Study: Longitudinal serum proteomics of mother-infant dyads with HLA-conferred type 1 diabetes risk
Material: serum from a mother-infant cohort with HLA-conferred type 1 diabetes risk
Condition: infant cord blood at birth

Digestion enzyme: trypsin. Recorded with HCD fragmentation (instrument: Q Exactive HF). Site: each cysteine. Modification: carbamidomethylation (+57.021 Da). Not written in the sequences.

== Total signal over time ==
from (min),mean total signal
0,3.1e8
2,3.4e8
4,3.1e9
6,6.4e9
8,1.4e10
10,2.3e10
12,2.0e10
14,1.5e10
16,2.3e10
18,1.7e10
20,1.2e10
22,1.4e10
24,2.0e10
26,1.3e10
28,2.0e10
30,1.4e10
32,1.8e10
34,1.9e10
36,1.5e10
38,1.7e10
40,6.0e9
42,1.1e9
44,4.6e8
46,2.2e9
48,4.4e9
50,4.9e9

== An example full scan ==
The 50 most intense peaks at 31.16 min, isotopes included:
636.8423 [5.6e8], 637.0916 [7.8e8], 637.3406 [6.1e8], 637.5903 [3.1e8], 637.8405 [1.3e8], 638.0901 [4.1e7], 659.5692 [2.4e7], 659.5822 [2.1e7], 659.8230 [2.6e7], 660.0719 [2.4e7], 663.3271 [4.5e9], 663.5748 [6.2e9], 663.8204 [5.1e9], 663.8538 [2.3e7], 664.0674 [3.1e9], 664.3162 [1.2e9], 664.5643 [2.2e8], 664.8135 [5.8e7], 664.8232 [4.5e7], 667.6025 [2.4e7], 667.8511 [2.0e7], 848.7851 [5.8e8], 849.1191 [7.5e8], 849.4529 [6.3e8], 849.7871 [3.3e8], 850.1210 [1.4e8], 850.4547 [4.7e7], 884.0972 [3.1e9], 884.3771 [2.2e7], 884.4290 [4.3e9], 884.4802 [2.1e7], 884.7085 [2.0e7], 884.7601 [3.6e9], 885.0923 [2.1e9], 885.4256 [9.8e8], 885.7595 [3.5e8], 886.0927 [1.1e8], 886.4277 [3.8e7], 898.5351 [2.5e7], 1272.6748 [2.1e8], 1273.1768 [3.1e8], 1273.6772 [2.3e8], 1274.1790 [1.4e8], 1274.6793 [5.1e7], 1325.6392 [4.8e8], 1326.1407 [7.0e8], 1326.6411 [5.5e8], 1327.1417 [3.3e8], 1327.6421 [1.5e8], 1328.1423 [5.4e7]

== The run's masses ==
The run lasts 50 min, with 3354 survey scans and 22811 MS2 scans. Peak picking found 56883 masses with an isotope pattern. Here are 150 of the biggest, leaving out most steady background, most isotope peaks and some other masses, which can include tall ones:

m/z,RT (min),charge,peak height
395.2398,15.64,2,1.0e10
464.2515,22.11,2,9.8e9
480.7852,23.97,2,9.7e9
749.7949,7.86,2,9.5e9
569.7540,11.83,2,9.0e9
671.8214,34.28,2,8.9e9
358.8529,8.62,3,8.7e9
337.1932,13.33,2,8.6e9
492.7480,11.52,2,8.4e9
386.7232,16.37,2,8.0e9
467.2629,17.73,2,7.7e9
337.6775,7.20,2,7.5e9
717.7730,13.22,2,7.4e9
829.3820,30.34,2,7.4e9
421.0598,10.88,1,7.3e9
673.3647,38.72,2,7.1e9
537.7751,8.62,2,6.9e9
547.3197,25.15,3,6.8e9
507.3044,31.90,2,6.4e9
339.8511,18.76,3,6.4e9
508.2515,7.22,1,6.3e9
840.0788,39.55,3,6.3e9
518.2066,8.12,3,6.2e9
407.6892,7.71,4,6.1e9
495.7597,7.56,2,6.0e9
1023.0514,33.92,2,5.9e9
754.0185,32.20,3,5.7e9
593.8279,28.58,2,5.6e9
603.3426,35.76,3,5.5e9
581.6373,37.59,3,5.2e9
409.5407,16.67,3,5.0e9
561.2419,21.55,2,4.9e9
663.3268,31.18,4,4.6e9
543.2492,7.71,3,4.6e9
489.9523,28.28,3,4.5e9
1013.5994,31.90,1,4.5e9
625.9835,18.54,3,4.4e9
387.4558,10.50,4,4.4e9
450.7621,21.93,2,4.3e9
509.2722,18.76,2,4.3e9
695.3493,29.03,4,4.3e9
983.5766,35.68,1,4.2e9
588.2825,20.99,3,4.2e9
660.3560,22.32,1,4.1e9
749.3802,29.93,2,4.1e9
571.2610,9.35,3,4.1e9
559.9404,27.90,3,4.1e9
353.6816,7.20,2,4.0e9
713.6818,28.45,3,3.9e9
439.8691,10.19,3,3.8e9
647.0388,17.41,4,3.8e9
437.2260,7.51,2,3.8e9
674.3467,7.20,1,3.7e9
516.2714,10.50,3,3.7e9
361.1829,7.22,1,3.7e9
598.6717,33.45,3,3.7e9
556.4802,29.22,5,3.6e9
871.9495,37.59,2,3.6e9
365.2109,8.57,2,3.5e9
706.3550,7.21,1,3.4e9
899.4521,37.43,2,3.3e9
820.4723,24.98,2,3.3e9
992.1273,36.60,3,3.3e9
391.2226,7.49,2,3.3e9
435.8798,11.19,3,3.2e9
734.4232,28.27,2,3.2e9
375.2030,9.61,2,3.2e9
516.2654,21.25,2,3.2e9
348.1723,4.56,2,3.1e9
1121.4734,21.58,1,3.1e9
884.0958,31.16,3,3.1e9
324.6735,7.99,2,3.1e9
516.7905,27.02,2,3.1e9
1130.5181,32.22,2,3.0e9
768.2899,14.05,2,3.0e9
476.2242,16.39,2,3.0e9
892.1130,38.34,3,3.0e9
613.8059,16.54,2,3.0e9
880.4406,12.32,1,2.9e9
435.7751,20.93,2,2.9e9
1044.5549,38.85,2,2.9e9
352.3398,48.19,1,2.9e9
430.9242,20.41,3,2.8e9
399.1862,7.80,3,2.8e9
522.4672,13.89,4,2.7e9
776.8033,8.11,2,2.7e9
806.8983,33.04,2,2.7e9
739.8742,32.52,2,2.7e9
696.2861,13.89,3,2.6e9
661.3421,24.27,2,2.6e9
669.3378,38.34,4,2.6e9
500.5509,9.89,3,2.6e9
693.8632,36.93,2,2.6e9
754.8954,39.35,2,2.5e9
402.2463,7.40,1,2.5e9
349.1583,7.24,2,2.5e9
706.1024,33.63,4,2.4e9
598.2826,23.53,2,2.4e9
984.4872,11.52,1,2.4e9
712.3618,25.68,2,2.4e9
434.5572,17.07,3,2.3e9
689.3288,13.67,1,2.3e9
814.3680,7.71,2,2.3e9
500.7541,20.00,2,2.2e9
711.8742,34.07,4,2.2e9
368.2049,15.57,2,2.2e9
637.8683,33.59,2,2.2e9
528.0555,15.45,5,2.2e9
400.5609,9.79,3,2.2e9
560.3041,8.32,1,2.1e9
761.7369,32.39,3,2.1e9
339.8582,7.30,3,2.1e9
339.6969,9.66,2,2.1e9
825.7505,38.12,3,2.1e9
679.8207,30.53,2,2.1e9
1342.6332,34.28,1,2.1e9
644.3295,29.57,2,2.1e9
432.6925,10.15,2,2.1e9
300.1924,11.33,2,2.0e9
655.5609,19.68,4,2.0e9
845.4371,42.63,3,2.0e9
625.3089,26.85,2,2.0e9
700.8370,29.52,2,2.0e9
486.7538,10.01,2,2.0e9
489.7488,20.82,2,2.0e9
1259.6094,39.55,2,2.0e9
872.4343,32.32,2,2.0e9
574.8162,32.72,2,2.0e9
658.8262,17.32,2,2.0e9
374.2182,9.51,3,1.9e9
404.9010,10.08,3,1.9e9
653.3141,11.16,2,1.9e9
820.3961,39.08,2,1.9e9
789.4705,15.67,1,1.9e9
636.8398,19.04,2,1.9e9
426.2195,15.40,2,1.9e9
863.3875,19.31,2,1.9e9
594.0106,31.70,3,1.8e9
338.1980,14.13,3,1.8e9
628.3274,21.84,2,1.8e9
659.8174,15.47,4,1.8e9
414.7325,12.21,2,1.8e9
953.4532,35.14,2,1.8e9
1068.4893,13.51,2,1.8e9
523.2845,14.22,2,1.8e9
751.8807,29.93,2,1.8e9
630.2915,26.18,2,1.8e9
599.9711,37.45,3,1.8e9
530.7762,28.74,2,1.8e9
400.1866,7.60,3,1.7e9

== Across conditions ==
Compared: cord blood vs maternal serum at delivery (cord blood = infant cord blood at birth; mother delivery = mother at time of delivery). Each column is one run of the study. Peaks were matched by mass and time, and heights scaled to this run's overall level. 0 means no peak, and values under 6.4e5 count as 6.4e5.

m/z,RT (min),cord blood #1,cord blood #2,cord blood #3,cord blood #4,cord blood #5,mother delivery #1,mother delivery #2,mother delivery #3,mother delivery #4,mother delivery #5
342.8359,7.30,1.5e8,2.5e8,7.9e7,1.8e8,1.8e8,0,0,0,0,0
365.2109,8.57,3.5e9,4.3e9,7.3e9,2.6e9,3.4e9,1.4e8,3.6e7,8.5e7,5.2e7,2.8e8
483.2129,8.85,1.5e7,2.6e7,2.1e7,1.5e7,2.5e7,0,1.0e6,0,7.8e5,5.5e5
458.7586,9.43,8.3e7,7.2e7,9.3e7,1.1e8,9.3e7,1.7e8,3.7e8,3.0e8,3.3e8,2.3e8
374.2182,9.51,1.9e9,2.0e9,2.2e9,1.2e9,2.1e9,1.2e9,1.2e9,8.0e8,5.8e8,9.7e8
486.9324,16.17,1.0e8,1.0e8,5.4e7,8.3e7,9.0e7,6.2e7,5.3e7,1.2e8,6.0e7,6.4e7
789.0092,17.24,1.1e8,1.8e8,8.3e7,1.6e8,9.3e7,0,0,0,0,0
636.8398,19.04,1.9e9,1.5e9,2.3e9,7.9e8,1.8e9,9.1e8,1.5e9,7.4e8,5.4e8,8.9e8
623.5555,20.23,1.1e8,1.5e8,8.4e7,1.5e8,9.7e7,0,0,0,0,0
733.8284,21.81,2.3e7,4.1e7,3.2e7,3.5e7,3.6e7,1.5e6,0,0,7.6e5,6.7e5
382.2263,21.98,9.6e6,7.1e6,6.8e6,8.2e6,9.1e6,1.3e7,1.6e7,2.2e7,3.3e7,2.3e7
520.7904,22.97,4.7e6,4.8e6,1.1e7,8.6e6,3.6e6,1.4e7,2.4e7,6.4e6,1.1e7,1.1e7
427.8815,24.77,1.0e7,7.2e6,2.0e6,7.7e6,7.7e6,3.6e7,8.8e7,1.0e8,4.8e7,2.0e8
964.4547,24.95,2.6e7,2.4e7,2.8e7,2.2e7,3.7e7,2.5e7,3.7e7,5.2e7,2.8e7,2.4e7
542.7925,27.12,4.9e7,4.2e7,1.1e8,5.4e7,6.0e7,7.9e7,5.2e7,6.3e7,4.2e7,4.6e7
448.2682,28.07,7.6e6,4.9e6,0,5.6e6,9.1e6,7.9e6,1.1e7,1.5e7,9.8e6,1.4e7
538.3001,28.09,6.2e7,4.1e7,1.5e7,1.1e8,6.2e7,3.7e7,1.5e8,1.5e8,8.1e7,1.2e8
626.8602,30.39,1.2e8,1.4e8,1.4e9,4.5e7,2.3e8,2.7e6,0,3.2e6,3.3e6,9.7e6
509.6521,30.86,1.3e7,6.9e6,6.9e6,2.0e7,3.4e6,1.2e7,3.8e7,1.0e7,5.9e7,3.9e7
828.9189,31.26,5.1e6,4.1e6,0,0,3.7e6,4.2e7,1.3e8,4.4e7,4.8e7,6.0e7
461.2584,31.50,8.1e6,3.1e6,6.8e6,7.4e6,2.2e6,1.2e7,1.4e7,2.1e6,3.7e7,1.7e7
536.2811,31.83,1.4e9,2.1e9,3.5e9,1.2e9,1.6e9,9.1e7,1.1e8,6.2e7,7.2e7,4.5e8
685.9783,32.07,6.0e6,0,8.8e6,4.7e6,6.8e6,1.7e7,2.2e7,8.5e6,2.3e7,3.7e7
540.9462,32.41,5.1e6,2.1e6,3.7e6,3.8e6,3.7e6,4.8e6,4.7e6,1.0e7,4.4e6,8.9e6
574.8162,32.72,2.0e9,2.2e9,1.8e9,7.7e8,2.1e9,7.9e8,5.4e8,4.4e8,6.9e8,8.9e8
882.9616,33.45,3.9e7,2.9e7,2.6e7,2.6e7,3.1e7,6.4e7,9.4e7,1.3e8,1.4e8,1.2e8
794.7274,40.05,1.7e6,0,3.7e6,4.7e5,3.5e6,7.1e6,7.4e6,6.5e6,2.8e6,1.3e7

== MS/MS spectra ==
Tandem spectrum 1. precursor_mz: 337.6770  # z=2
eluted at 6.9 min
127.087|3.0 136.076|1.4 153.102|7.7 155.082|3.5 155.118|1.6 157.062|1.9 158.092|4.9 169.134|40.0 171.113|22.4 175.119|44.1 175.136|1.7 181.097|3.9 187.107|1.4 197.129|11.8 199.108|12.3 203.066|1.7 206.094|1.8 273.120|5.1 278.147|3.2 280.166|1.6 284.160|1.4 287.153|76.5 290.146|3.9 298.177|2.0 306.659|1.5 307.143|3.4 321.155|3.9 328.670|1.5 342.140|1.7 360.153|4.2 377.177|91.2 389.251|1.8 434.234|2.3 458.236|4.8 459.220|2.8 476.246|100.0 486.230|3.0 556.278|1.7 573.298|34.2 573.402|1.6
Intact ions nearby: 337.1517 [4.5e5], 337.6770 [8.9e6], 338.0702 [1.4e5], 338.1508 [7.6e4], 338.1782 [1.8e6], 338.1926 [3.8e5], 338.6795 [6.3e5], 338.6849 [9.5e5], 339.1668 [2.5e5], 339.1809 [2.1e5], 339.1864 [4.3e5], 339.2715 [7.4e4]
Fragment matches: 476.246 [y5]; 573.298 [y6]; 287.153 [y6²⁺]; 199.108 [b2]; 458.236 [y5-H2O]; 459.220 [y5-NH3]; 556.278 [y6-NH3]; 278.147 [y6-H2O²⁺]; 181.097 [b2-H2O]; 171.113 [a2]; 328.670 [prec-H2O²⁺]; 127.087 [int. PG-CO]; 155.082 [int. PG]; 273.120 [int. GSQ]
Shortlist:
  TPGGSQK | 50%
Protein: U2 snRNP-associated SURP motif-containing protein (U2SURP, O15042), if the peptide is right

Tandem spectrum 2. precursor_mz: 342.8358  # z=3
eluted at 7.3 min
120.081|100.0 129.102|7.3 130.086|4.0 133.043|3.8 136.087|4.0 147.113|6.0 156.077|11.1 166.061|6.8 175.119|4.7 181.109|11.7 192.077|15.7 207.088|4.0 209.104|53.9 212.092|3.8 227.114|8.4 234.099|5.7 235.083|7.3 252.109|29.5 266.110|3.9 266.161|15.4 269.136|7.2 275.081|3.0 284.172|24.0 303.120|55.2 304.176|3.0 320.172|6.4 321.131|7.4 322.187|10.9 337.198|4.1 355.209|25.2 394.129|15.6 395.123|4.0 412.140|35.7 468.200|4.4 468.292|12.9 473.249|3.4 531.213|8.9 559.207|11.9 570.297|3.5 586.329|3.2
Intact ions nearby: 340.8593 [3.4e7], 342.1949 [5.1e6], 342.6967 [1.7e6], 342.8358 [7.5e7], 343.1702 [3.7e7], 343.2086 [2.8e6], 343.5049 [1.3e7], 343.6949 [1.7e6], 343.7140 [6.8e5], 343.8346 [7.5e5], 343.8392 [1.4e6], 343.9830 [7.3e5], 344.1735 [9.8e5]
Fragment matches: 147.113 [y1]; 284.172 [y2]; 355.209 [y3]; 468.292 [y4]; 252.109 [b2]; 412.140 [b3]; 559.207 [b4]; 129.102 [y1-H2O]; 130.086 [y1-NH3]; 266.161 [y2-H2O]; 337.198 [y3-H2O]; 234.099 [b2-H2O]; 235.083 [b2-NH3]; 394.129 [b3-H2O]; 531.213 [a4]; 181.109 [int. AH-CO]; 209.104 [int. AH]; 275.081 [int. NC]; 322.187 [int. LAH]; 120.081 [immonium F]; 133.043 [immonium C(cam)]
Shortlist:
  HNCFLAHK | 99%
Protein: Alpha-fetoprotein (AFP, P02771)

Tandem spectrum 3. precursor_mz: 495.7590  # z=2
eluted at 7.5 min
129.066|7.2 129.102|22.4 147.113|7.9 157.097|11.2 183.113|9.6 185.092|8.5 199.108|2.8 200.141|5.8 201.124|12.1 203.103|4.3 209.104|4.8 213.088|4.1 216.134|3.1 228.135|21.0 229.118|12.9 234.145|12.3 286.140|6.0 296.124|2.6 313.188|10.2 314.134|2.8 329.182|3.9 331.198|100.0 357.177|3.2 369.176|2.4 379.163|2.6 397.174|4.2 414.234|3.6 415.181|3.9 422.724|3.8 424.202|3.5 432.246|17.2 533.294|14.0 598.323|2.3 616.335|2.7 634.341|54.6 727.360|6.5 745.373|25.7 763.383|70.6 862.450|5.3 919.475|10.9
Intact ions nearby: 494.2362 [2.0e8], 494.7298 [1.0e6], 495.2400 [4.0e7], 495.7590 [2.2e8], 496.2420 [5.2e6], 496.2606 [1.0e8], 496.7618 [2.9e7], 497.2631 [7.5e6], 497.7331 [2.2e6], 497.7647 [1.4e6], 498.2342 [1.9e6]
Fragment matches: 147.113 [y1]; 234.145 [y2]; 331.198 [y3]; 432.246 [y4]; 533.294 [y5]; 634.341 [y6]; 763.383 [y7]; 862.450 [y8]; 919.475 [y9]; 129.066 [b2]; 228.135 [b3]; 357.177 [b4]; 129.102 [y1-H2O]; 216.134 [y2-H2O]; 313.188 [y3-H2O]; 414.234 [y4-H2O]; 616.335 [y6-H2O]; 745.373 [y7-H2O]; 422.724 [y8-H2O²⁺]; 200.141 [a3]; 329.182 [a4]; 157.097 [int. GV]; 185.092 [int. PS]; 199.108 [int. TP]; 201.124 [int. VE-CO]; 203.103 [int. TT]; 229.118 [int. VE]; 286.140 [int. GVE]
Shortlist:
  AGVETTTPSK | 99%
Protein: Immunoglobulin lambda constant 2 (IGLC2, P0DOY2) (or a close relative)

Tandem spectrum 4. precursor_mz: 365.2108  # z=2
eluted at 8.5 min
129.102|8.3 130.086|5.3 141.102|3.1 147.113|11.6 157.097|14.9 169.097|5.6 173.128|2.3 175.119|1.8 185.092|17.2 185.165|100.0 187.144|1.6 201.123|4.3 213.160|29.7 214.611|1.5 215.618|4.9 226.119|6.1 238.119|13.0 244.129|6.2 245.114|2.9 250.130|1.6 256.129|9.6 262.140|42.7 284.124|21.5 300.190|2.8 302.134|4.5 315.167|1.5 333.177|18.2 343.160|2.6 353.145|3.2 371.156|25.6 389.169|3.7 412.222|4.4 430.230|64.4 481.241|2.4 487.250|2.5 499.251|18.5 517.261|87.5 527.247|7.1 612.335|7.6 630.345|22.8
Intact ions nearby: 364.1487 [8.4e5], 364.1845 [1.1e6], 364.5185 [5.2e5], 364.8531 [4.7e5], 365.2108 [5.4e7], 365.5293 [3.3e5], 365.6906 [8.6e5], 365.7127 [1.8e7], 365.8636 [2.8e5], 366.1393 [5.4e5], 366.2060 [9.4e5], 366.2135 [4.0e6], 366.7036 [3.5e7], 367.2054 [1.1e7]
Fragment matches: 147.113 [y1]; 262.140 [y2]; 333.177 [y3]; 430.230 [y4]; 215.618 [y4²⁺]; 517.261 [y5]; 630.345 [y6]; 213.160 [b2]; 300.190 [b3]; 129.102 [y1-H2O]; 130.086 [y1-NH3]; 244.129 [y2-H2O]; 245.114 [y2-NH3]; 315.167 [y3-H2O]; 412.222 [y4-H2O]; 499.251 [y5-H2O]; 250.130 [y5-H2O²⁺]; 612.335 [y6-H2O]; 185.165 [a2]; 141.102 [int. PA-CO]; 157.097 [int. SP-CO]; 169.097 [int. PA]; 173.128 [int. LS-CO]; 185.092 [int. SP]; 201.123 [int. LS]; 238.119 [int. SPA-H2O]; 256.129 [int. SPA]; 284.124 [int. PAD]; 371.156 [int. SPAD]
Shortlist:
  VLSPADK | 99%
Protein: Hemoglobin subunit alpha (HBA1, P69905) (or a close relative)

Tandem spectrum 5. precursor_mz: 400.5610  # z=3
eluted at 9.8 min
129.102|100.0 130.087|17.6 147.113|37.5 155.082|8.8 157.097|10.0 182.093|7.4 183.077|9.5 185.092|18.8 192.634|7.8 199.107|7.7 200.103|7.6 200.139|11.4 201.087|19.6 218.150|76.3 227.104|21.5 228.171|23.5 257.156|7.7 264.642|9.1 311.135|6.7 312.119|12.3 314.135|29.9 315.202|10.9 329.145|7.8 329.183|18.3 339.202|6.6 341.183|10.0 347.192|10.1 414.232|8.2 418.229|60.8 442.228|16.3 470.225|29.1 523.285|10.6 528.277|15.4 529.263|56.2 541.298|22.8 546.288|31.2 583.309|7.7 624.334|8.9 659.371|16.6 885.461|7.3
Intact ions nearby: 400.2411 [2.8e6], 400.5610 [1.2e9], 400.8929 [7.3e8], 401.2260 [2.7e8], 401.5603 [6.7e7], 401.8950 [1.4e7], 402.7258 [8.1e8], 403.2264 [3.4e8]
Fragment matches: 147.113 [y1]; 218.150 [y2]; 347.192 [y3]; 418.229 [y4]; 546.288 [y5]; 659.371 [y6]; 885.461 [y8]; 228.171 [b2]; 315.202 [b3]; 541.298 [b5]; 129.102 [y1-H2O]; 130.087 [y1-NH3]; 200.139 [y2-H2O]; 329.183 [y3-H2O]; 528.277 [y5-H2O]; 529.263 [y5-NH3]; 264.642 [y5-H2O²⁺]; 523.285 [b5-H2O]; 157.097 [int. SP-CO]; 183.077 [int. AE-H2O]; 185.092 [int. SP]; 199.107 [int. PE-CO]; 200.103 [int. QA]; 201.087 [int. AE]; 227.104 [int. PE]; 311.135 [int. QAE-H2O]; 314.135 [int. SPE]; 329.145 [int. QAE]; 442.228 [int. KSPE]
Shortlist:
  VKSPELQAEAK | 99%
Protein: Apolipoprotein A-II (APOA2, P02652)

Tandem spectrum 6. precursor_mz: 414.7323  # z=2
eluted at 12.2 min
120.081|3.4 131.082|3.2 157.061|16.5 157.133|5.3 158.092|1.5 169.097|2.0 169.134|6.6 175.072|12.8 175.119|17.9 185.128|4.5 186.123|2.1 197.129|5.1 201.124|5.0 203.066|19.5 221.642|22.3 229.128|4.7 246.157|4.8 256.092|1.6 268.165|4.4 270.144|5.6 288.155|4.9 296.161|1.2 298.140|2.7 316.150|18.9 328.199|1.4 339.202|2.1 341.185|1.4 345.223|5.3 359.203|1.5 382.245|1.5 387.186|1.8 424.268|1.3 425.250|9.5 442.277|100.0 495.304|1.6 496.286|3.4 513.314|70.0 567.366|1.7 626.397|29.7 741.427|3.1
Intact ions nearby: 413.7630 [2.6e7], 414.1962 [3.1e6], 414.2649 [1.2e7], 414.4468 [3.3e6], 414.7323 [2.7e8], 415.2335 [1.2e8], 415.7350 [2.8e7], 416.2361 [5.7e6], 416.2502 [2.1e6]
Fragment matches: 175.119 [y1]; 246.157 [y2]; 345.223 [y3]; 442.277 [y4]; 221.642 [y4²⁺]; 513.314 [y5]; 626.397 [y6]; 741.427 [y7]; 203.066 [b2]; 316.150 [b3]; 387.186 [b4]; 158.092 [y1-NH3]; 229.128 [y2-NH3]; 328.199 [y3-NH3]; 424.268 [y4-H2O]; 425.250 [y4-NH3]; 496.286 [y5-NH3]; 298.140 [b3-H2O]; 175.072 [a2]; 288.155 [a3]; 157.133 [int. IA-CO]; 169.097 [int. AP]; 169.134 [int. PV-CO]; 185.128 [int. IA]; 197.129 [int. PV]; 268.165 [int. APV]; 339.202 [int. APVA]
Shortlist:
  SDIAPVAR | 99%
Protein: Alpha-2-macroglobulin (A2M, P01023)

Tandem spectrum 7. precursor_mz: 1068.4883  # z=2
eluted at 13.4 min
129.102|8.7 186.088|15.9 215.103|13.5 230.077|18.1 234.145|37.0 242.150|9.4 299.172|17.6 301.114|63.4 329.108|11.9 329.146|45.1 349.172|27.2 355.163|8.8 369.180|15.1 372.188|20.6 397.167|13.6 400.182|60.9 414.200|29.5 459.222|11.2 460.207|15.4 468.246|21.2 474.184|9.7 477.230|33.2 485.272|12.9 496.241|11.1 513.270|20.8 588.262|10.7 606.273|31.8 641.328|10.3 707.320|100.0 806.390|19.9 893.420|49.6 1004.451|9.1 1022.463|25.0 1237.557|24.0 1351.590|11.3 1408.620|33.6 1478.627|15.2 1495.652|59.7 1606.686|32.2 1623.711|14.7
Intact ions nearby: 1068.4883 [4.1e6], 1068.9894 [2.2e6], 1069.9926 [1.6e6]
Fragment matches: 234.145 [y2]; 349.172 [y3]; 477.230 [y4]; 606.273 [y5]; 707.320 [y6]; 806.390 [y7]; 893.420 [y8]; 1022.463 [y9]; 1237.557 [y11]; 1351.590 [y12]; 1408.620 [y13]; 1495.652 [y14]; 1623.711 [y15]; 215.103 [b2]; 329.146 [b3]; 400.182 [b4]; 513.270 [b5]; 641.328 [b6]; 129.102 [y1-H2O]; 459.222 [y4-H2O]; 460.207 [y4-NH3]; 588.262 [y5-H2O]; 1004.451 [y9-H2O]; 1478.627 [y14-NH3]; 1606.686 [y15-NH3]; 496.241 [b5-NH3]; 372.188 [a4]; 485.272 [a5]; 186.088 [int. NA]; 230.077 [int. DN]; 242.150 [int. LQ]; 299.172 [int. NAL]; 301.114 [int. DNA]; 414.200 [int. DNAL]; 474.184 [int. TEQD]
Shortlist:
  VDNALQSGNSQESVTEQDSK | 99%
Protein: Immunoglobulin kappa light chain (P0DOX7) (or a close relative)

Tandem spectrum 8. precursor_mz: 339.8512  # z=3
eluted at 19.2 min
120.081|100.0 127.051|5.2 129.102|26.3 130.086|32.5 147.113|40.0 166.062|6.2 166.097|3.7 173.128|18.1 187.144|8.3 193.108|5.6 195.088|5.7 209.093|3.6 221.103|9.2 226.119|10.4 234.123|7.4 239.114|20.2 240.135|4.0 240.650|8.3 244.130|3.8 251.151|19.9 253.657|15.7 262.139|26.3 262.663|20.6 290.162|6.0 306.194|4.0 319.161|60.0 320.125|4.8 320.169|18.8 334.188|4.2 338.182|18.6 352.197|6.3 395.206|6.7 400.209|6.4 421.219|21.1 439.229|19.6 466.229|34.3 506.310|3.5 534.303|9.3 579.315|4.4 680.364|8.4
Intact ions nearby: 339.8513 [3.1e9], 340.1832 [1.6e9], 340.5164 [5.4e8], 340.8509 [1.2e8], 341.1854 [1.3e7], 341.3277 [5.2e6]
Fragment matches: 147.113 [y1]; 262.139 [y2]; 319.161 [y3]; 466.229 [y4]; 579.315 [y5]; 290.162 [y5²⁺]; 680.364 [y6]; 338.182 [b3]; 439.229 [b4]; 129.102 [y1-H2O]; 130.086 [y1-NH3]; 244.130 [y2-H2O]; 400.209 [y7-H2O²⁺]; 320.169 [b3-H2O]; 421.219 [b4-H2O]; 534.303 [b5-H2O]; 173.128 [a2]; 221.103 [int. HT-H2O]; 239.114 [int. HT]; 251.151 [int. LH]; 320.125 [int. FGD]; 334.188 [int. LHT-H2O]; 352.197 [int. LHT]; 120.081 [immonium F]
Shortlist:
  SLHTLFGDK | 99%
Protein: Albumin (ALB, P02768)

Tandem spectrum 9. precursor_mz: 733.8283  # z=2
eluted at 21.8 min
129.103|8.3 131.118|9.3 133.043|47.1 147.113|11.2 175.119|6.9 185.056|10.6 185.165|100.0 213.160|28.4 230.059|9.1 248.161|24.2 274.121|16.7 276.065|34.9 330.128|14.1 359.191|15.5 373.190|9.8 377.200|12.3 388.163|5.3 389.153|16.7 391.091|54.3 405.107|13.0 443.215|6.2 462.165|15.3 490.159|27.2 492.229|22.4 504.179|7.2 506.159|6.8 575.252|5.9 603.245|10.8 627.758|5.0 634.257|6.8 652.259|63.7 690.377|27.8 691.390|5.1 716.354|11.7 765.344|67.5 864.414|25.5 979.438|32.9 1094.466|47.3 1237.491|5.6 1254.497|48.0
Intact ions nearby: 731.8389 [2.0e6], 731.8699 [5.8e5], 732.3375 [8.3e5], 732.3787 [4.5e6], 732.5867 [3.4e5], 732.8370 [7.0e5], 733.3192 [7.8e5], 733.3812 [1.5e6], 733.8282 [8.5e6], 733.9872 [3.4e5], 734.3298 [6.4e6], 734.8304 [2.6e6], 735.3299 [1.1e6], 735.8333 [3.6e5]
Fragment matches: 147.113 [y1]; 248.161 [y2]; 377.200 [y3]; 492.229 [y4]; 652.259 [y5]; 765.344 [y6]; 864.414 [y7]; 979.438 [y8]; 1094.466 [y9]; 1254.497 [y10]; 627.758 [y10²⁺]; 213.160 [b2]; 373.190 [b3]; 603.245 [b5]; 129.103 [y1-H2O]; 359.191 [y3-H2O]; 185.165 [a2]; 575.252 [a5]; 274.121 [int. LC]; 276.065 [int. CD]; 330.128 [int. DDV]; 391.091 [int. CDD]; 405.107 [int. CDE]; 443.215 [int. DDVI]; 490.159 [int. CDDV]; 504.179 [int. LCDD]; 506.159 [int. CDET]; 133.043 [immonium C(cam)]
Shortlist:
  VLCDDVICDETK | 99%
Protein: Collagen alpha-1(I) chain (COL1A1, P02452)

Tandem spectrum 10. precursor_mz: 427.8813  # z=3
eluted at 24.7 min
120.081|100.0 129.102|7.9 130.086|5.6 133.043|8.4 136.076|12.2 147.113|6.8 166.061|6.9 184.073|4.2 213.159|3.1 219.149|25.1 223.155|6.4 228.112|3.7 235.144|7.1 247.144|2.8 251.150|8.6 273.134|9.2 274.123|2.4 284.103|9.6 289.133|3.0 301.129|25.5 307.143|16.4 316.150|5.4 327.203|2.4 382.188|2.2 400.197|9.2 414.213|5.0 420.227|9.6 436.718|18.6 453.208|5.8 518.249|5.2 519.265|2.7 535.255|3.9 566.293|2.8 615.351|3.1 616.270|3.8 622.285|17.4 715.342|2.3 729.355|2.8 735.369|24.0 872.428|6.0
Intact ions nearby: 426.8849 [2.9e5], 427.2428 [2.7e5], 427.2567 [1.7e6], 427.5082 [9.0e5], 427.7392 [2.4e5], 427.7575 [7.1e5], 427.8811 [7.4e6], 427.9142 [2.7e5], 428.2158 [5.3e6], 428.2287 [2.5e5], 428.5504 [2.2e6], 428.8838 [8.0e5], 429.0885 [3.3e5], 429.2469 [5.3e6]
Fragment matches: 147.113 [y1]; 307.143 [y2]; 420.227 [y3]; 535.255 [y4]; 622.285 [y5]; 735.369 [y6]; 872.428 [y7]; 436.718 [y7²⁺]; 518.249 [y8²⁺]; 247.144 [b2]; 129.102 [y1-H2O]; 130.086 [y1-NH3]; 289.133 [y2-H2O]; 219.149 [a2]; 223.155 [int. HL-CO]; 251.150 [int. HL]; 273.134 [int. YH-CO]; 274.123 [int. LC]; 301.129 [int. YH]; 316.150 [int. LSD]; 400.197 [int. VYH]; 414.213 [int. YHL]; 453.208 [int. HLSD]; 120.081 [immonium F]; 133.043 [immonium C(cam)]; 136.076 [immonium Y]
Shortlist:
  FVYHLSDLCK | 99%
Protein: Immunoglobulin J chain (JCHAIN, P01591)

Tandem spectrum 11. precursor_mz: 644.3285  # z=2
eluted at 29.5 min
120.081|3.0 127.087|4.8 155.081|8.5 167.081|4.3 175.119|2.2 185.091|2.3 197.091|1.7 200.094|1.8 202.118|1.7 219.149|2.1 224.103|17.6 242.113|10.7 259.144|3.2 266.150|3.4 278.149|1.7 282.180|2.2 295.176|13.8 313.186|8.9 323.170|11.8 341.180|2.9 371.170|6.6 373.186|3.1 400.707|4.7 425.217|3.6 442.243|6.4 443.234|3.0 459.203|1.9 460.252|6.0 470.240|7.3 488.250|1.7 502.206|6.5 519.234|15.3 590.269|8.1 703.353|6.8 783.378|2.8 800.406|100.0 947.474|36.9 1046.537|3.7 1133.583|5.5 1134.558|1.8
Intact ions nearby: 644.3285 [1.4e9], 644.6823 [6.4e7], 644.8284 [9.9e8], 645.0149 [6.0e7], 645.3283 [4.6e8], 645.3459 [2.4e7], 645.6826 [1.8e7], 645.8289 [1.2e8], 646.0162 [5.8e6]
Fragment matches: 175.119 [y1]; 519.234 [y4]; 590.269 [y5]; 703.353 [y6]; 800.406 [y7]; 400.707 [y7²⁺]; 947.474 [y8]; 1046.537 [y9]; 1133.583 [y10]; 155.081 [b2]; 242.113 [b3]; 341.180 [b4]; 488.250 [b5]; 502.206 [y4-NH3]; 783.378 [y7-NH3]; 224.103 [b3-H2O]; 323.170 [b4-H2O]; 470.240 [b5-H2O]; 127.087 [a2]; 313.186 [a4]; 460.252 [a5]; 167.081 [int. PS-H2O]; 185.091 [int. PS]; 282.180 [int. PLA]; 120.081 [immonium F]
Shortlist:
  GPSVFPLAPCSR | 99%
Protein: Immunoglobulin heavy constant gamma 2 (IGHG2, P01859) (or a close relative)

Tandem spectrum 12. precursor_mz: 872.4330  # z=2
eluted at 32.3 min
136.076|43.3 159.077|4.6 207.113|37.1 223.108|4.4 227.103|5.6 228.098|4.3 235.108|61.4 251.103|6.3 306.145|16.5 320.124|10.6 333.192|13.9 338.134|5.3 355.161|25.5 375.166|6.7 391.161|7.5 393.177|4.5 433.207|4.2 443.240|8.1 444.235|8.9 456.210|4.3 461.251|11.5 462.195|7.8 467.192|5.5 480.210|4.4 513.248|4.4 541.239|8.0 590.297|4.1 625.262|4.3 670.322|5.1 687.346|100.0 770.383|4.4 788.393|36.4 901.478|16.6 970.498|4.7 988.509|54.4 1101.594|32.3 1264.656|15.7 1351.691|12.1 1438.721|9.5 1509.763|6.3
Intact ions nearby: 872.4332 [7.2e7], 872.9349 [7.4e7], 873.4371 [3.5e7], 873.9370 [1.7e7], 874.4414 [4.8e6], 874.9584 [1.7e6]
Fragment matches: 333.192 [y2]; 461.251 [y3]; 590.297 [y4]; 687.346 [y5]; 788.393 [y6]; 901.478 [y7]; 988.509 [y8]; 1101.594 [y9]; 1264.656 [y10]; 1351.691 [y11]; 1438.721 [y12]; 1509.763 [y13]; 235.108 [b2]; 306.145 [b3]; 393.177 [b4]; 480.210 [b5]; 443.240 [y3-H2O]; 670.322 [y5-NH3]; 770.383 [y6-H2O]; 970.498 [y8-H2O]; 375.166 [b4-H2O]; 462.195 [b5-H2O]; 625.262 [b6-H2O]; 207.113 [a2]; 159.077 [int. AS]; 223.108 [int. SY-CO]; 227.103 [int. PE]; 251.103 [int. SY]; 320.124 [int. SSY-H2O]; 338.134 [int. SSY]; 355.161 [int. PEQ]; 456.210 [int. TPEQ]; 541.239 [int. PEQW]; 136.076 [immonium Y]
Shortlist:
  YAASSYLSLTPEQWK | 99%
Protein: Immunoglobulin lambda-1 light chain (P0DOX8) (or a close relative)

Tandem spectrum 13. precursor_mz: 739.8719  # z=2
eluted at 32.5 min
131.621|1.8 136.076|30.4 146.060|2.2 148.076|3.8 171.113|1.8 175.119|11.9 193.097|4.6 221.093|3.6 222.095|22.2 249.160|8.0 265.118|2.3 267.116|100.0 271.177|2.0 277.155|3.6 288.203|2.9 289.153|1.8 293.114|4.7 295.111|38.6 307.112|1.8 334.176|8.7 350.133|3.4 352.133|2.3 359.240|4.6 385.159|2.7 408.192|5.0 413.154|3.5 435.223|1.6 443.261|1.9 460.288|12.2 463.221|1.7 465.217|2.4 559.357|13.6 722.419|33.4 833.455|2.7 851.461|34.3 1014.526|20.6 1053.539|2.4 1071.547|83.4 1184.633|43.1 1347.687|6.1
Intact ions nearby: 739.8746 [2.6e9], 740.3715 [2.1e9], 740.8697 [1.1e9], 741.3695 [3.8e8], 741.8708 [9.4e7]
Fragment matches: 175.119 [y1]; 288.203 [y2]; 359.240 [y3]; 460.288 [y4]; 559.357 [y5]; 722.419 [y6]; 851.461 [y7]; 1014.526 [y8]; 1071.547 [y9]; 1184.633 [y10]; 1347.687 [y11]; 295.111 [b2]; 408.192 [b3]; 465.217 [b4]; 271.177 [y2-NH3]; 443.261 [y4-NH3]; 833.455 [y7-H2O]; 1053.539 [y9-H2O]; 267.116 [a2]; 171.113 [int. LG]; 193.097 [int. GY-CO]; 221.093 [int. GY]; 249.160 [int. YL-CO]; 265.118 [int. YE-CO]; 277.155 [int. YL]; 293.114 [int. YE]; 334.176 [int. YLG]; 350.133 [int. GYE]; 435.223 [int. YVTA]; 463.221 [int. LGYE]; 136.076 [immonium Y]
Shortlist:
  MYLGYEYVTAIR | 99%
Protein: Serotransferrin (TF, P02787)

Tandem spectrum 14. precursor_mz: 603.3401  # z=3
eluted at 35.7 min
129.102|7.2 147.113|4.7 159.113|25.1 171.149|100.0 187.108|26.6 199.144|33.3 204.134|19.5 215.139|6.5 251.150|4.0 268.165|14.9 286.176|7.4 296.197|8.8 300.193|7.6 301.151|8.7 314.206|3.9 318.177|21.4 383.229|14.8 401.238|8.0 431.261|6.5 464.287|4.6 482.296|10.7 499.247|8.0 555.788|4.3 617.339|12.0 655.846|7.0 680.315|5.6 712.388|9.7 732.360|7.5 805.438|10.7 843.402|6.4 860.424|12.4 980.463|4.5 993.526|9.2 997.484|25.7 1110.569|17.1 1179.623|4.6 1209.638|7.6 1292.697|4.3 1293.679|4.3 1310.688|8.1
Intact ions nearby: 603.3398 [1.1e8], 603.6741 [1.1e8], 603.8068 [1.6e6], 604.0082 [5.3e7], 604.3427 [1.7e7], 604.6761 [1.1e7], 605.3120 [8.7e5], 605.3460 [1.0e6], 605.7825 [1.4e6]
Fragment matches: 147.113 [y1]; 204.134 [y2]; 318.177 [y3]; 431.261 [y4]; 617.339 [y5]; 732.360 [y6]; 860.424 [y7]; 997.484 [y8]; 499.247 [y8²⁺]; 1110.569 [y9]; 555.788 [y9²⁺]; 1209.638 [y10]; 1310.688 [y11]; 655.846 [y11²⁺]; 712.388 [y12²⁺]; 805.438 [y14²⁺]; 199.144 [b2]; 286.176 [b3]; 129.102 [y1-H2O]; 187.108 [y2-NH3]; 301.151 [y3-NH3]; 843.402 [y7-NH3]; 980.463 [y8-NH3]; 268.165 [b3-H2O]; 171.149 [a2]; 215.139 [int. LT]; 251.150 [int. LH]; 296.197 [int. VLT-H2O]; 300.193 [int. SVL]; 314.206 [int. VLT]; 401.238 [int. SVLT]
Shortlist:
  VVSVLTVLHQDWLNGK | 99%
Protein: Immunoglobulin gamma-1 heavy chain (P0DOX5) (or a close relative)

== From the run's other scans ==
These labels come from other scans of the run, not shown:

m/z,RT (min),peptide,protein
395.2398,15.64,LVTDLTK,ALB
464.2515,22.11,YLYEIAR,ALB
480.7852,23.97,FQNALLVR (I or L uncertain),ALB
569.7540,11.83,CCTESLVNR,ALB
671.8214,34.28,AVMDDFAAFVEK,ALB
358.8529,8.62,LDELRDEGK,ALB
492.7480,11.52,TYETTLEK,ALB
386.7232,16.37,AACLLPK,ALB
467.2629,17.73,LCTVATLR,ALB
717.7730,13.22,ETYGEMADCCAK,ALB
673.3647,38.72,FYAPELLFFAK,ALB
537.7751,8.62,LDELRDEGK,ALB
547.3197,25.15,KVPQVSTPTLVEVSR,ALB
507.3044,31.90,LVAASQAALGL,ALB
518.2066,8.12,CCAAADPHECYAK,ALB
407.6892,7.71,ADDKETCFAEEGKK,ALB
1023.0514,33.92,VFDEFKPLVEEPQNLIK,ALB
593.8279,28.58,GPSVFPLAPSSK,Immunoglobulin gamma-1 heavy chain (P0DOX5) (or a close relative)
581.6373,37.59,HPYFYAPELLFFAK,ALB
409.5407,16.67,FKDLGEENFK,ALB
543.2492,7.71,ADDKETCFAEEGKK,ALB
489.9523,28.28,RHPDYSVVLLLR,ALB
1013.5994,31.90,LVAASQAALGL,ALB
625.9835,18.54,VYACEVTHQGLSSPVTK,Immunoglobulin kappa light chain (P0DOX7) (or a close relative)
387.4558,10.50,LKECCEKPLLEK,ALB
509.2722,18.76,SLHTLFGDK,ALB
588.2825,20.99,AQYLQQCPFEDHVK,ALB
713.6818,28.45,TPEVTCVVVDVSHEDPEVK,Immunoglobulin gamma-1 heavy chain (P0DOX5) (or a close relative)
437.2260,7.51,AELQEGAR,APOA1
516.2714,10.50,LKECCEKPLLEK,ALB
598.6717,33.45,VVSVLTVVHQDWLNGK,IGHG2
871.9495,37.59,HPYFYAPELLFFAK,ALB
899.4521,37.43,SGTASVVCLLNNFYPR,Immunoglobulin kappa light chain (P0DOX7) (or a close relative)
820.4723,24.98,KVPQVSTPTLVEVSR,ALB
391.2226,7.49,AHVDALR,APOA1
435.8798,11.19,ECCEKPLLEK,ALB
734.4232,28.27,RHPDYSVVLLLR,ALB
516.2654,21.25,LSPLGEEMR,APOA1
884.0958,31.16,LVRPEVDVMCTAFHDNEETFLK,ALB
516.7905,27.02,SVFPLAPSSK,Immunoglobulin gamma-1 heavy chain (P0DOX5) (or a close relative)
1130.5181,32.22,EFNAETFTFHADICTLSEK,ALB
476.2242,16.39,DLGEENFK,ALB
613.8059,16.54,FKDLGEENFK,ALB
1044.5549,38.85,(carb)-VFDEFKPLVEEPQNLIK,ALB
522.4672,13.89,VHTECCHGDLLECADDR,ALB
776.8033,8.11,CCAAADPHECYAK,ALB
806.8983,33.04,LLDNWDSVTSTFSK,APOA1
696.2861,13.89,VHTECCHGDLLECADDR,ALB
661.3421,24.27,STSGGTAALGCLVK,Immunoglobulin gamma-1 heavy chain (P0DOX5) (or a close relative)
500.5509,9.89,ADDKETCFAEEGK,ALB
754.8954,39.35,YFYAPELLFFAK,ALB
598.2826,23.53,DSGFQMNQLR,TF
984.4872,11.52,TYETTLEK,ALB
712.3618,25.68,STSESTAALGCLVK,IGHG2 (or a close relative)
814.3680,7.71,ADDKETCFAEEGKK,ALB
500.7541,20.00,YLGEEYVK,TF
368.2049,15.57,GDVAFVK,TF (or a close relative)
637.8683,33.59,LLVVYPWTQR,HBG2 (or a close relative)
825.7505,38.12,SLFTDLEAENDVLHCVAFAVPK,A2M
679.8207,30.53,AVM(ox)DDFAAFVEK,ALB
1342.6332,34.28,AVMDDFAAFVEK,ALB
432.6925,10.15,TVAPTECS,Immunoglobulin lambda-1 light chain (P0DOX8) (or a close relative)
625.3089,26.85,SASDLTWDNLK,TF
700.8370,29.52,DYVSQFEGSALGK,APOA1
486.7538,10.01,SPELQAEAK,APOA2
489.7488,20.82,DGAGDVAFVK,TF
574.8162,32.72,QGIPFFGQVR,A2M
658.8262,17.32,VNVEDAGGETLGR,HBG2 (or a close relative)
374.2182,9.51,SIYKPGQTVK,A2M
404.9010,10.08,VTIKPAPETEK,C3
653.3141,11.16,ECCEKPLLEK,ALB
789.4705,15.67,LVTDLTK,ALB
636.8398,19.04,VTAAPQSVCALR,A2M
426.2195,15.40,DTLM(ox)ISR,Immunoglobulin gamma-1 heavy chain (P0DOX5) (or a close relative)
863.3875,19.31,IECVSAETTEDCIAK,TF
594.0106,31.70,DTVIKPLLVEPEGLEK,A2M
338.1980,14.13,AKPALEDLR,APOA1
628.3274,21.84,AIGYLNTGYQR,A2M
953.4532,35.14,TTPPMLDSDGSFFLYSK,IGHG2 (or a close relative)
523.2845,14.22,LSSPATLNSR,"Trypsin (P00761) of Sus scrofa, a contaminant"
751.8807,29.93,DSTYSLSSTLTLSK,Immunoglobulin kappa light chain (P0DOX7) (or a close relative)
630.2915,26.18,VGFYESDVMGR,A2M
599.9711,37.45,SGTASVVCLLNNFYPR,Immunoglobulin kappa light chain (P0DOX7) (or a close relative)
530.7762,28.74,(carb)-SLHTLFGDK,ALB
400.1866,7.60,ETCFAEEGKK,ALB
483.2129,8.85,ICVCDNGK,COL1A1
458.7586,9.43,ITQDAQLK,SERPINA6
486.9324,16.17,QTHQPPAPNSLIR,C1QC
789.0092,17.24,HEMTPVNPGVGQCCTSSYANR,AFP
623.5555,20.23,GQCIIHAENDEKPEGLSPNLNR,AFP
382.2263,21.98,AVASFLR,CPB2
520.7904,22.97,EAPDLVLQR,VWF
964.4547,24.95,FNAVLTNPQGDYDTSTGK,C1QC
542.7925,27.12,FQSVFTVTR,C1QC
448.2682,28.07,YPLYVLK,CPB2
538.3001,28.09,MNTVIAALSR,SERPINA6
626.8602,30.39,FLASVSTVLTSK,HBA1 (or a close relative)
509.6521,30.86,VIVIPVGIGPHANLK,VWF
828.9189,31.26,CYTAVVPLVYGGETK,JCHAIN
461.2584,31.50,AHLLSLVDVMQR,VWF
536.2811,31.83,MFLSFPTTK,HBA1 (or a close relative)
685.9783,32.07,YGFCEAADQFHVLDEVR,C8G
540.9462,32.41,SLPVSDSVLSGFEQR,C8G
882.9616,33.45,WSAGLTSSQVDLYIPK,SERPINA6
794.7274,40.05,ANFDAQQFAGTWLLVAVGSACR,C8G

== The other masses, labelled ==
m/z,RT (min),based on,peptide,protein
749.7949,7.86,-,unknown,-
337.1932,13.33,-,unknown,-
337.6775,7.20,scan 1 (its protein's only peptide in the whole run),TPGGSQK (uncertain),"U2SURP, if the peptide is right (rests on one peptide)"
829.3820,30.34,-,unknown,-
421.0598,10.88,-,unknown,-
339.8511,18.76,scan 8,SLHTLFGDK,ALB
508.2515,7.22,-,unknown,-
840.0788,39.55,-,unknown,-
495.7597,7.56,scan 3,AGVETTTPSK,IGLC2 (or a close relative)
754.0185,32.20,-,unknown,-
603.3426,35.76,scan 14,VVSVLTVLHQDWLNGK,Immunoglobulin gamma-1 heavy chain (P0DOX5) (or a close relative)
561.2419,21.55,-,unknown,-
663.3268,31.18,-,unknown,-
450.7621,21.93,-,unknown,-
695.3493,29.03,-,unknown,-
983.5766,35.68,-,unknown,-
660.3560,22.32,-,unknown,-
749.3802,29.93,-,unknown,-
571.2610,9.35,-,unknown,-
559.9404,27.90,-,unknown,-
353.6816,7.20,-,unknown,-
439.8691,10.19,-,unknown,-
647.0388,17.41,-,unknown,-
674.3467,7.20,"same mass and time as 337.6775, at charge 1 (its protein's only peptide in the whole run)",TPGGSQK (uncertain),"U2SURP, if the peptide is right (rests on one peptide)"
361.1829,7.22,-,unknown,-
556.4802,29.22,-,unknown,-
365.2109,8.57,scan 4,VLSPADK,HBA1 (or a close relative)
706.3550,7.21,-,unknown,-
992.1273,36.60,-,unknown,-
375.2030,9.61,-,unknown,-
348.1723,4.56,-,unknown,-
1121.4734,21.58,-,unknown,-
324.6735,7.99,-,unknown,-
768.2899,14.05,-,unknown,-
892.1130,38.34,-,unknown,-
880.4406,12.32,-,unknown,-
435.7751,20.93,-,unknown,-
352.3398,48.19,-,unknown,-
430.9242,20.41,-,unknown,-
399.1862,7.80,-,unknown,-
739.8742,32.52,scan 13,MYLGYEYVTAIR,TF
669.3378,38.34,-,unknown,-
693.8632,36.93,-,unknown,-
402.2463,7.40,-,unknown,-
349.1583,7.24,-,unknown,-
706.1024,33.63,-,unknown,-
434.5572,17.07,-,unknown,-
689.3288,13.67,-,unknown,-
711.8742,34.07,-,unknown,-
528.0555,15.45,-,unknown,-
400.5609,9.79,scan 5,VKSPELQAEAK,APOA2
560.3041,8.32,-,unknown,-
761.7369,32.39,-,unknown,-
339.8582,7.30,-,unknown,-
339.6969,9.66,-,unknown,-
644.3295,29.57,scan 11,GPSVFPLAPCSR,IGHG2 (or a close relative)
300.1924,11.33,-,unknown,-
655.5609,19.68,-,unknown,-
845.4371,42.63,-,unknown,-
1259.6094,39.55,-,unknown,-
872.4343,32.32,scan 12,YAASSYLSLTPEQWK,Immunoglobulin lambda-1 light chain (P0DOX8) (or a close relative)
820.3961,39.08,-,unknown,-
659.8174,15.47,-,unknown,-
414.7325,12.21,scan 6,SDIAPVAR,A2M
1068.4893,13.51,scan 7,VDNALQSGNSQESVTEQDSK,Immunoglobulin kappa light chain (P0DOX7) (or a close relative)
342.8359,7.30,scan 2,HNCFLAHK,AFP
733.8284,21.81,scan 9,VLCDDVICDETK,COL1A1
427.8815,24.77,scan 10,FVYHLSDLCK,JCHAIN

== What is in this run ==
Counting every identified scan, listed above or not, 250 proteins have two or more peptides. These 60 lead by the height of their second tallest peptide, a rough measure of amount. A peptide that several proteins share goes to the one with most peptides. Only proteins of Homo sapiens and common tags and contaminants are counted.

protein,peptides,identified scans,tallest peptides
"Albumin (ALB, P02768)",275,1331,1.0e10 9.8e9 9.7e9
Immunoglobulin gamma-1 heavy chain (P0DOX5),59,195,5.6e9 5.5e9 4.2e9
"Apolipoprotein A-I (APOA1, P02647)",52,150,3.8e9 3.5e9 3.3e9
Immunoglobulin kappa light chain (P0DOX7),31,89,4.4e9 3.3e9 1.8e9
"Serotransferrin (TF, P02787)",93,282,2.9e9 2.7e9 2.4e9
"Immunoglobulin heavy constant gamma 2 (IGHG2, P01859)",28,105,3.7e9 2.4e9 2.2e9
"Alpha-2-macroglobulin (A2M, P01023)",162,453,2.1e9 2.0e9 1.9e9
Immunoglobulin lambda-1 light chain (P0DOX8) (or a close relative),14,63,2.1e9 2.0e9 1.5e9
"Hemoglobin subunit gamma-2 (HBG2, P69892)",16,59,2.2e9 2.0e9 1.6e9
"Apolipoprotein A-II (APOA2, P02652)",19,40,2.2e9 2.0e9 1.0e9
"Hemoglobin subunit alpha (HBA1, P69905)",15,42,3.5e9 1.8e9 1.6e9
"Trypsin (P00761, Sus scrofa), a common contaminant",21,40,4.2e9 1.8e9 1.7e9
"Alpha-1-antitrypsin (SERPINA1, P01009)",61,131,2.2e9 1.3e9 1.2e9
"Complement C3 (C3, P01024)",184,422,1.9e9 1.2e9 1.1e9
"Immunoglobulin lambda constant 2 (IGLC2, P0DOY2) (or a close relative)",3,10,6.0e9 7.9e8 7.6e6
"Alpha-2-HS-glycoprotein (AHSG, P02765)",19,57,1.6e9 7.1e8 6.7e8
"Vitamin D-binding protein (GC, P02774)",46,81,9.7e8 6.5e8 5.7e8
"Kininogen-1 (KNG1, P01042)",37,61,8.8e8 6.0e8 2.5e8
"Hemopexin (HPX, P02790)",28,60,4.9e8 4.9e8 4.6e8
"Alpha-1-acid glycoprotein 1 (ORM1, P02763)",11,22,5.9e8 4.9e8 3.9e8
"Immunoglobulin kappa variable 3-20 (IGKV3-20, P01619)",12,21,1.3e9 4.3e8 3.0e8
"Immunoglobulin heavy constant gamma 3 (IGHG3, P01860)",8,20,8.0e8 3.8e8 3.0e8
"Inter-alpha-trypsin inhibitor heavy chain H2 (ITIH2, P19823)",37,63,4.2e8 3.7e8 3.0e8
"Fibrinogen alpha chain (FGA, P02671)",35,62,4.0e8 3.6e8 2.8e8
"Apolipoprotein E (APOE, P02649)",24,41,3.8e8 3.3e8 2.6e8
"Complement C4-B (C4B, P0C0L5)",76,114,3.4e8 3.1e8 2.1e8
Immunoglobulin alpha-2 heavy chain (P0DOX2),10,16,4.7e8 3.1e8 5.4e7
"Hemoglobin subunit beta (HBB, P68871)",12,23,3.1e8 2.9e8 1.9e8
"Beta-2-glycoprotein 1 (APOH, P02749)",25,50,3.4e8 2.7e8 2.3e8
"Alpha-1-antichymotrypsin (SERPINA3, P01011)",29,48,3.1e8 2.7e8 1.7e8
"Inter-alpha-trypsin inhibitor heavy chain H1 (ITIH1, P19827)",34,67,2.8e8 2.6e8 2.0e8
"Antithrombin-III (SERPINC1, P01008)",34,61,3.0e8 2.6e8 1.9e8
"Afamin (AFM, P43652)",42,64,3.4e8 2.2e8 1.9e8
"Immunoglobulin kappa variable 4-1 (IGKV4-1, P06312)",4,14,3.7e8 2.2e8 5.0e7
"Plasma protease C1 inhibitor (SERPING1, P05155)",22,39,2.3e8 2.1e8 2.1e8
"Alpha-2-antiplasmin (SERPINF2, P08697)",19,27,2.7e8 2.1e8 1.2e8
"Apolipoprotein C-I (APOC1, P02654)",8,12,2.6e8 2.1e8 1.3e8
"Alpha-1B-glycoprotein (A1BG, P04217)",13,29,2.3e8 2.0e8 1.6e8
"Clusterin (CLU, P10909)",19,32,2.9e8 1.9e8 1.8e8
"Complement factor H (CFH, P08603)",80,132,3.3e8 1.7e8 1.6e8
"Apolipoprotein A-IV (APOA4, P06727)",29,47,2.6e8 1.7e8 1.4e8
"Immunoglobulin heavy constant gamma 4 (IGHG4, P01861)",6,15,1.8e8 1.7e8 1.1e8
"Platelet basic protein (PPBP, P02775)",6,10,2.4e8 1.7e8 1.4e8
"Angiotensinogen (AGT, P01019)",23,36,2.3e8 1.6e8 1.6e8
"Ceruloplasmin (CP, P00450)",56,90,1.7e8 1.5e8 1.4e8
"Alpha-fetoprotein (AFP, P02771)",40,73,1.5e8 1.5e8 1.2e8
"Complement factor B (CFB, P00751)",42,70,1.8e8 1.5e8 1.4e8
"Inter-alpha-trypsin inhibitor heavy chain H4 (ITIH4, Q14624)",39,61,1.5e8 1.5e8 1.2e8
"Gelsolin (GSN, P06396)",37,49,1.8e8 1.5e8 1.4e8
"Protein AMBP (AMBP, P02760)",12,23,3.4e8 1.5e8 1.2e8
"Retinol-binding protein 4 (RBP4, P02753)",9,16,4.3e8 1.5e8 1.5e8
"Immunoglobulin heavy variable 3-7 (IGHV3-7, P01780)",4,5,1.5e8 1.5e8 4.0e7
"Vitronectin (VTN, P04004)",12,19,1.4e8 1.4e8 1.2e8
"Alpha-1-acid glycoprotein 2 (ORM2, P19652)",6,15,1.4e8 1.4e8 1.3e8
"Apolipoprotein C-II (APOC2, P02655)",10,12,3.0e8 1.4e8 1.2e8
"Apolipoprotein C-III (APOC3, P02656)",6,12,5.6e8 1.4e8 3.4e7
"Plasminogen (PLG, P00747)",57,84,1.6e8 1.3e8 1.2e8
"Immunoglobulin heavy constant mu (IGHM, P01871)",18,33,1.4e8 1.3e8 1.3e8
"Immunoglobulin kappa variable 1-27 (IGKV1-27, A0A075B6S5) (or a close relative)",7,14,5.5e8 1.3e8 4.4e7
"Hemoglobin subunit gamma-1 (HBG1, P69891)",4,8,2.7e8 1.3e8 6.3e7

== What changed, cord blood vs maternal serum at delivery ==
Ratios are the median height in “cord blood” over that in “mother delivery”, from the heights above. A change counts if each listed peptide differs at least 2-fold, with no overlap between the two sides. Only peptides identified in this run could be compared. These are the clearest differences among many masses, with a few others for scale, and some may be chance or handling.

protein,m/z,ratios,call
"Alpha-fetoprotein (AFP, P02771)","342.8359, 623.5555, 789.0092","over 280, over 170, over 170","higher in cord blood, not detected in mother delivery"
"Collagen alpha-1(I) chain (COL1A1, P02452)","733.8284, 483.2129","52, over 33",higher in cord blood
"Hemoglobin subunit alpha (HBA1, P69905)","365.2109, 536.2811, 626.8602","41, 18, 44",higher in cord blood
"Alpha-2-macroglobulin (A2M, P01023)","574.8162, 374.2182, 636.8398","2.9, 2.1, 2.02",no clear change
"Complement C1q subcomponent subunit C (C1QC, P02747)","486.9324, 542.7925, 964.4547","1.45, 1, 0.93",no clear change
"Carboxypeptidase B2 (CPB2, Q96IY4)","382.2263, 448.2682","0.37, 0.51",no clear change
"von Willebrand factor (VWF, P04275)","509.6521, 461.2584, 520.7904","0.18, 0.49, 0.44",no clear change
"Corticosteroid-binding globulin (SERPINA6, P08185)","458.7586, 538.3001, 882.9616","0.31, 0.52, 0.24",no clear change
"Complement component C8 gamma chain (C8G, P07360)","685.9783, 540.9462, 794.7274","0.27, 0.77, 0.24",no clear change
"Immunoglobulin J chain (JCHAIN, P01591)","427.8815, 828.9189","0.087, 0.077",lower in cord blood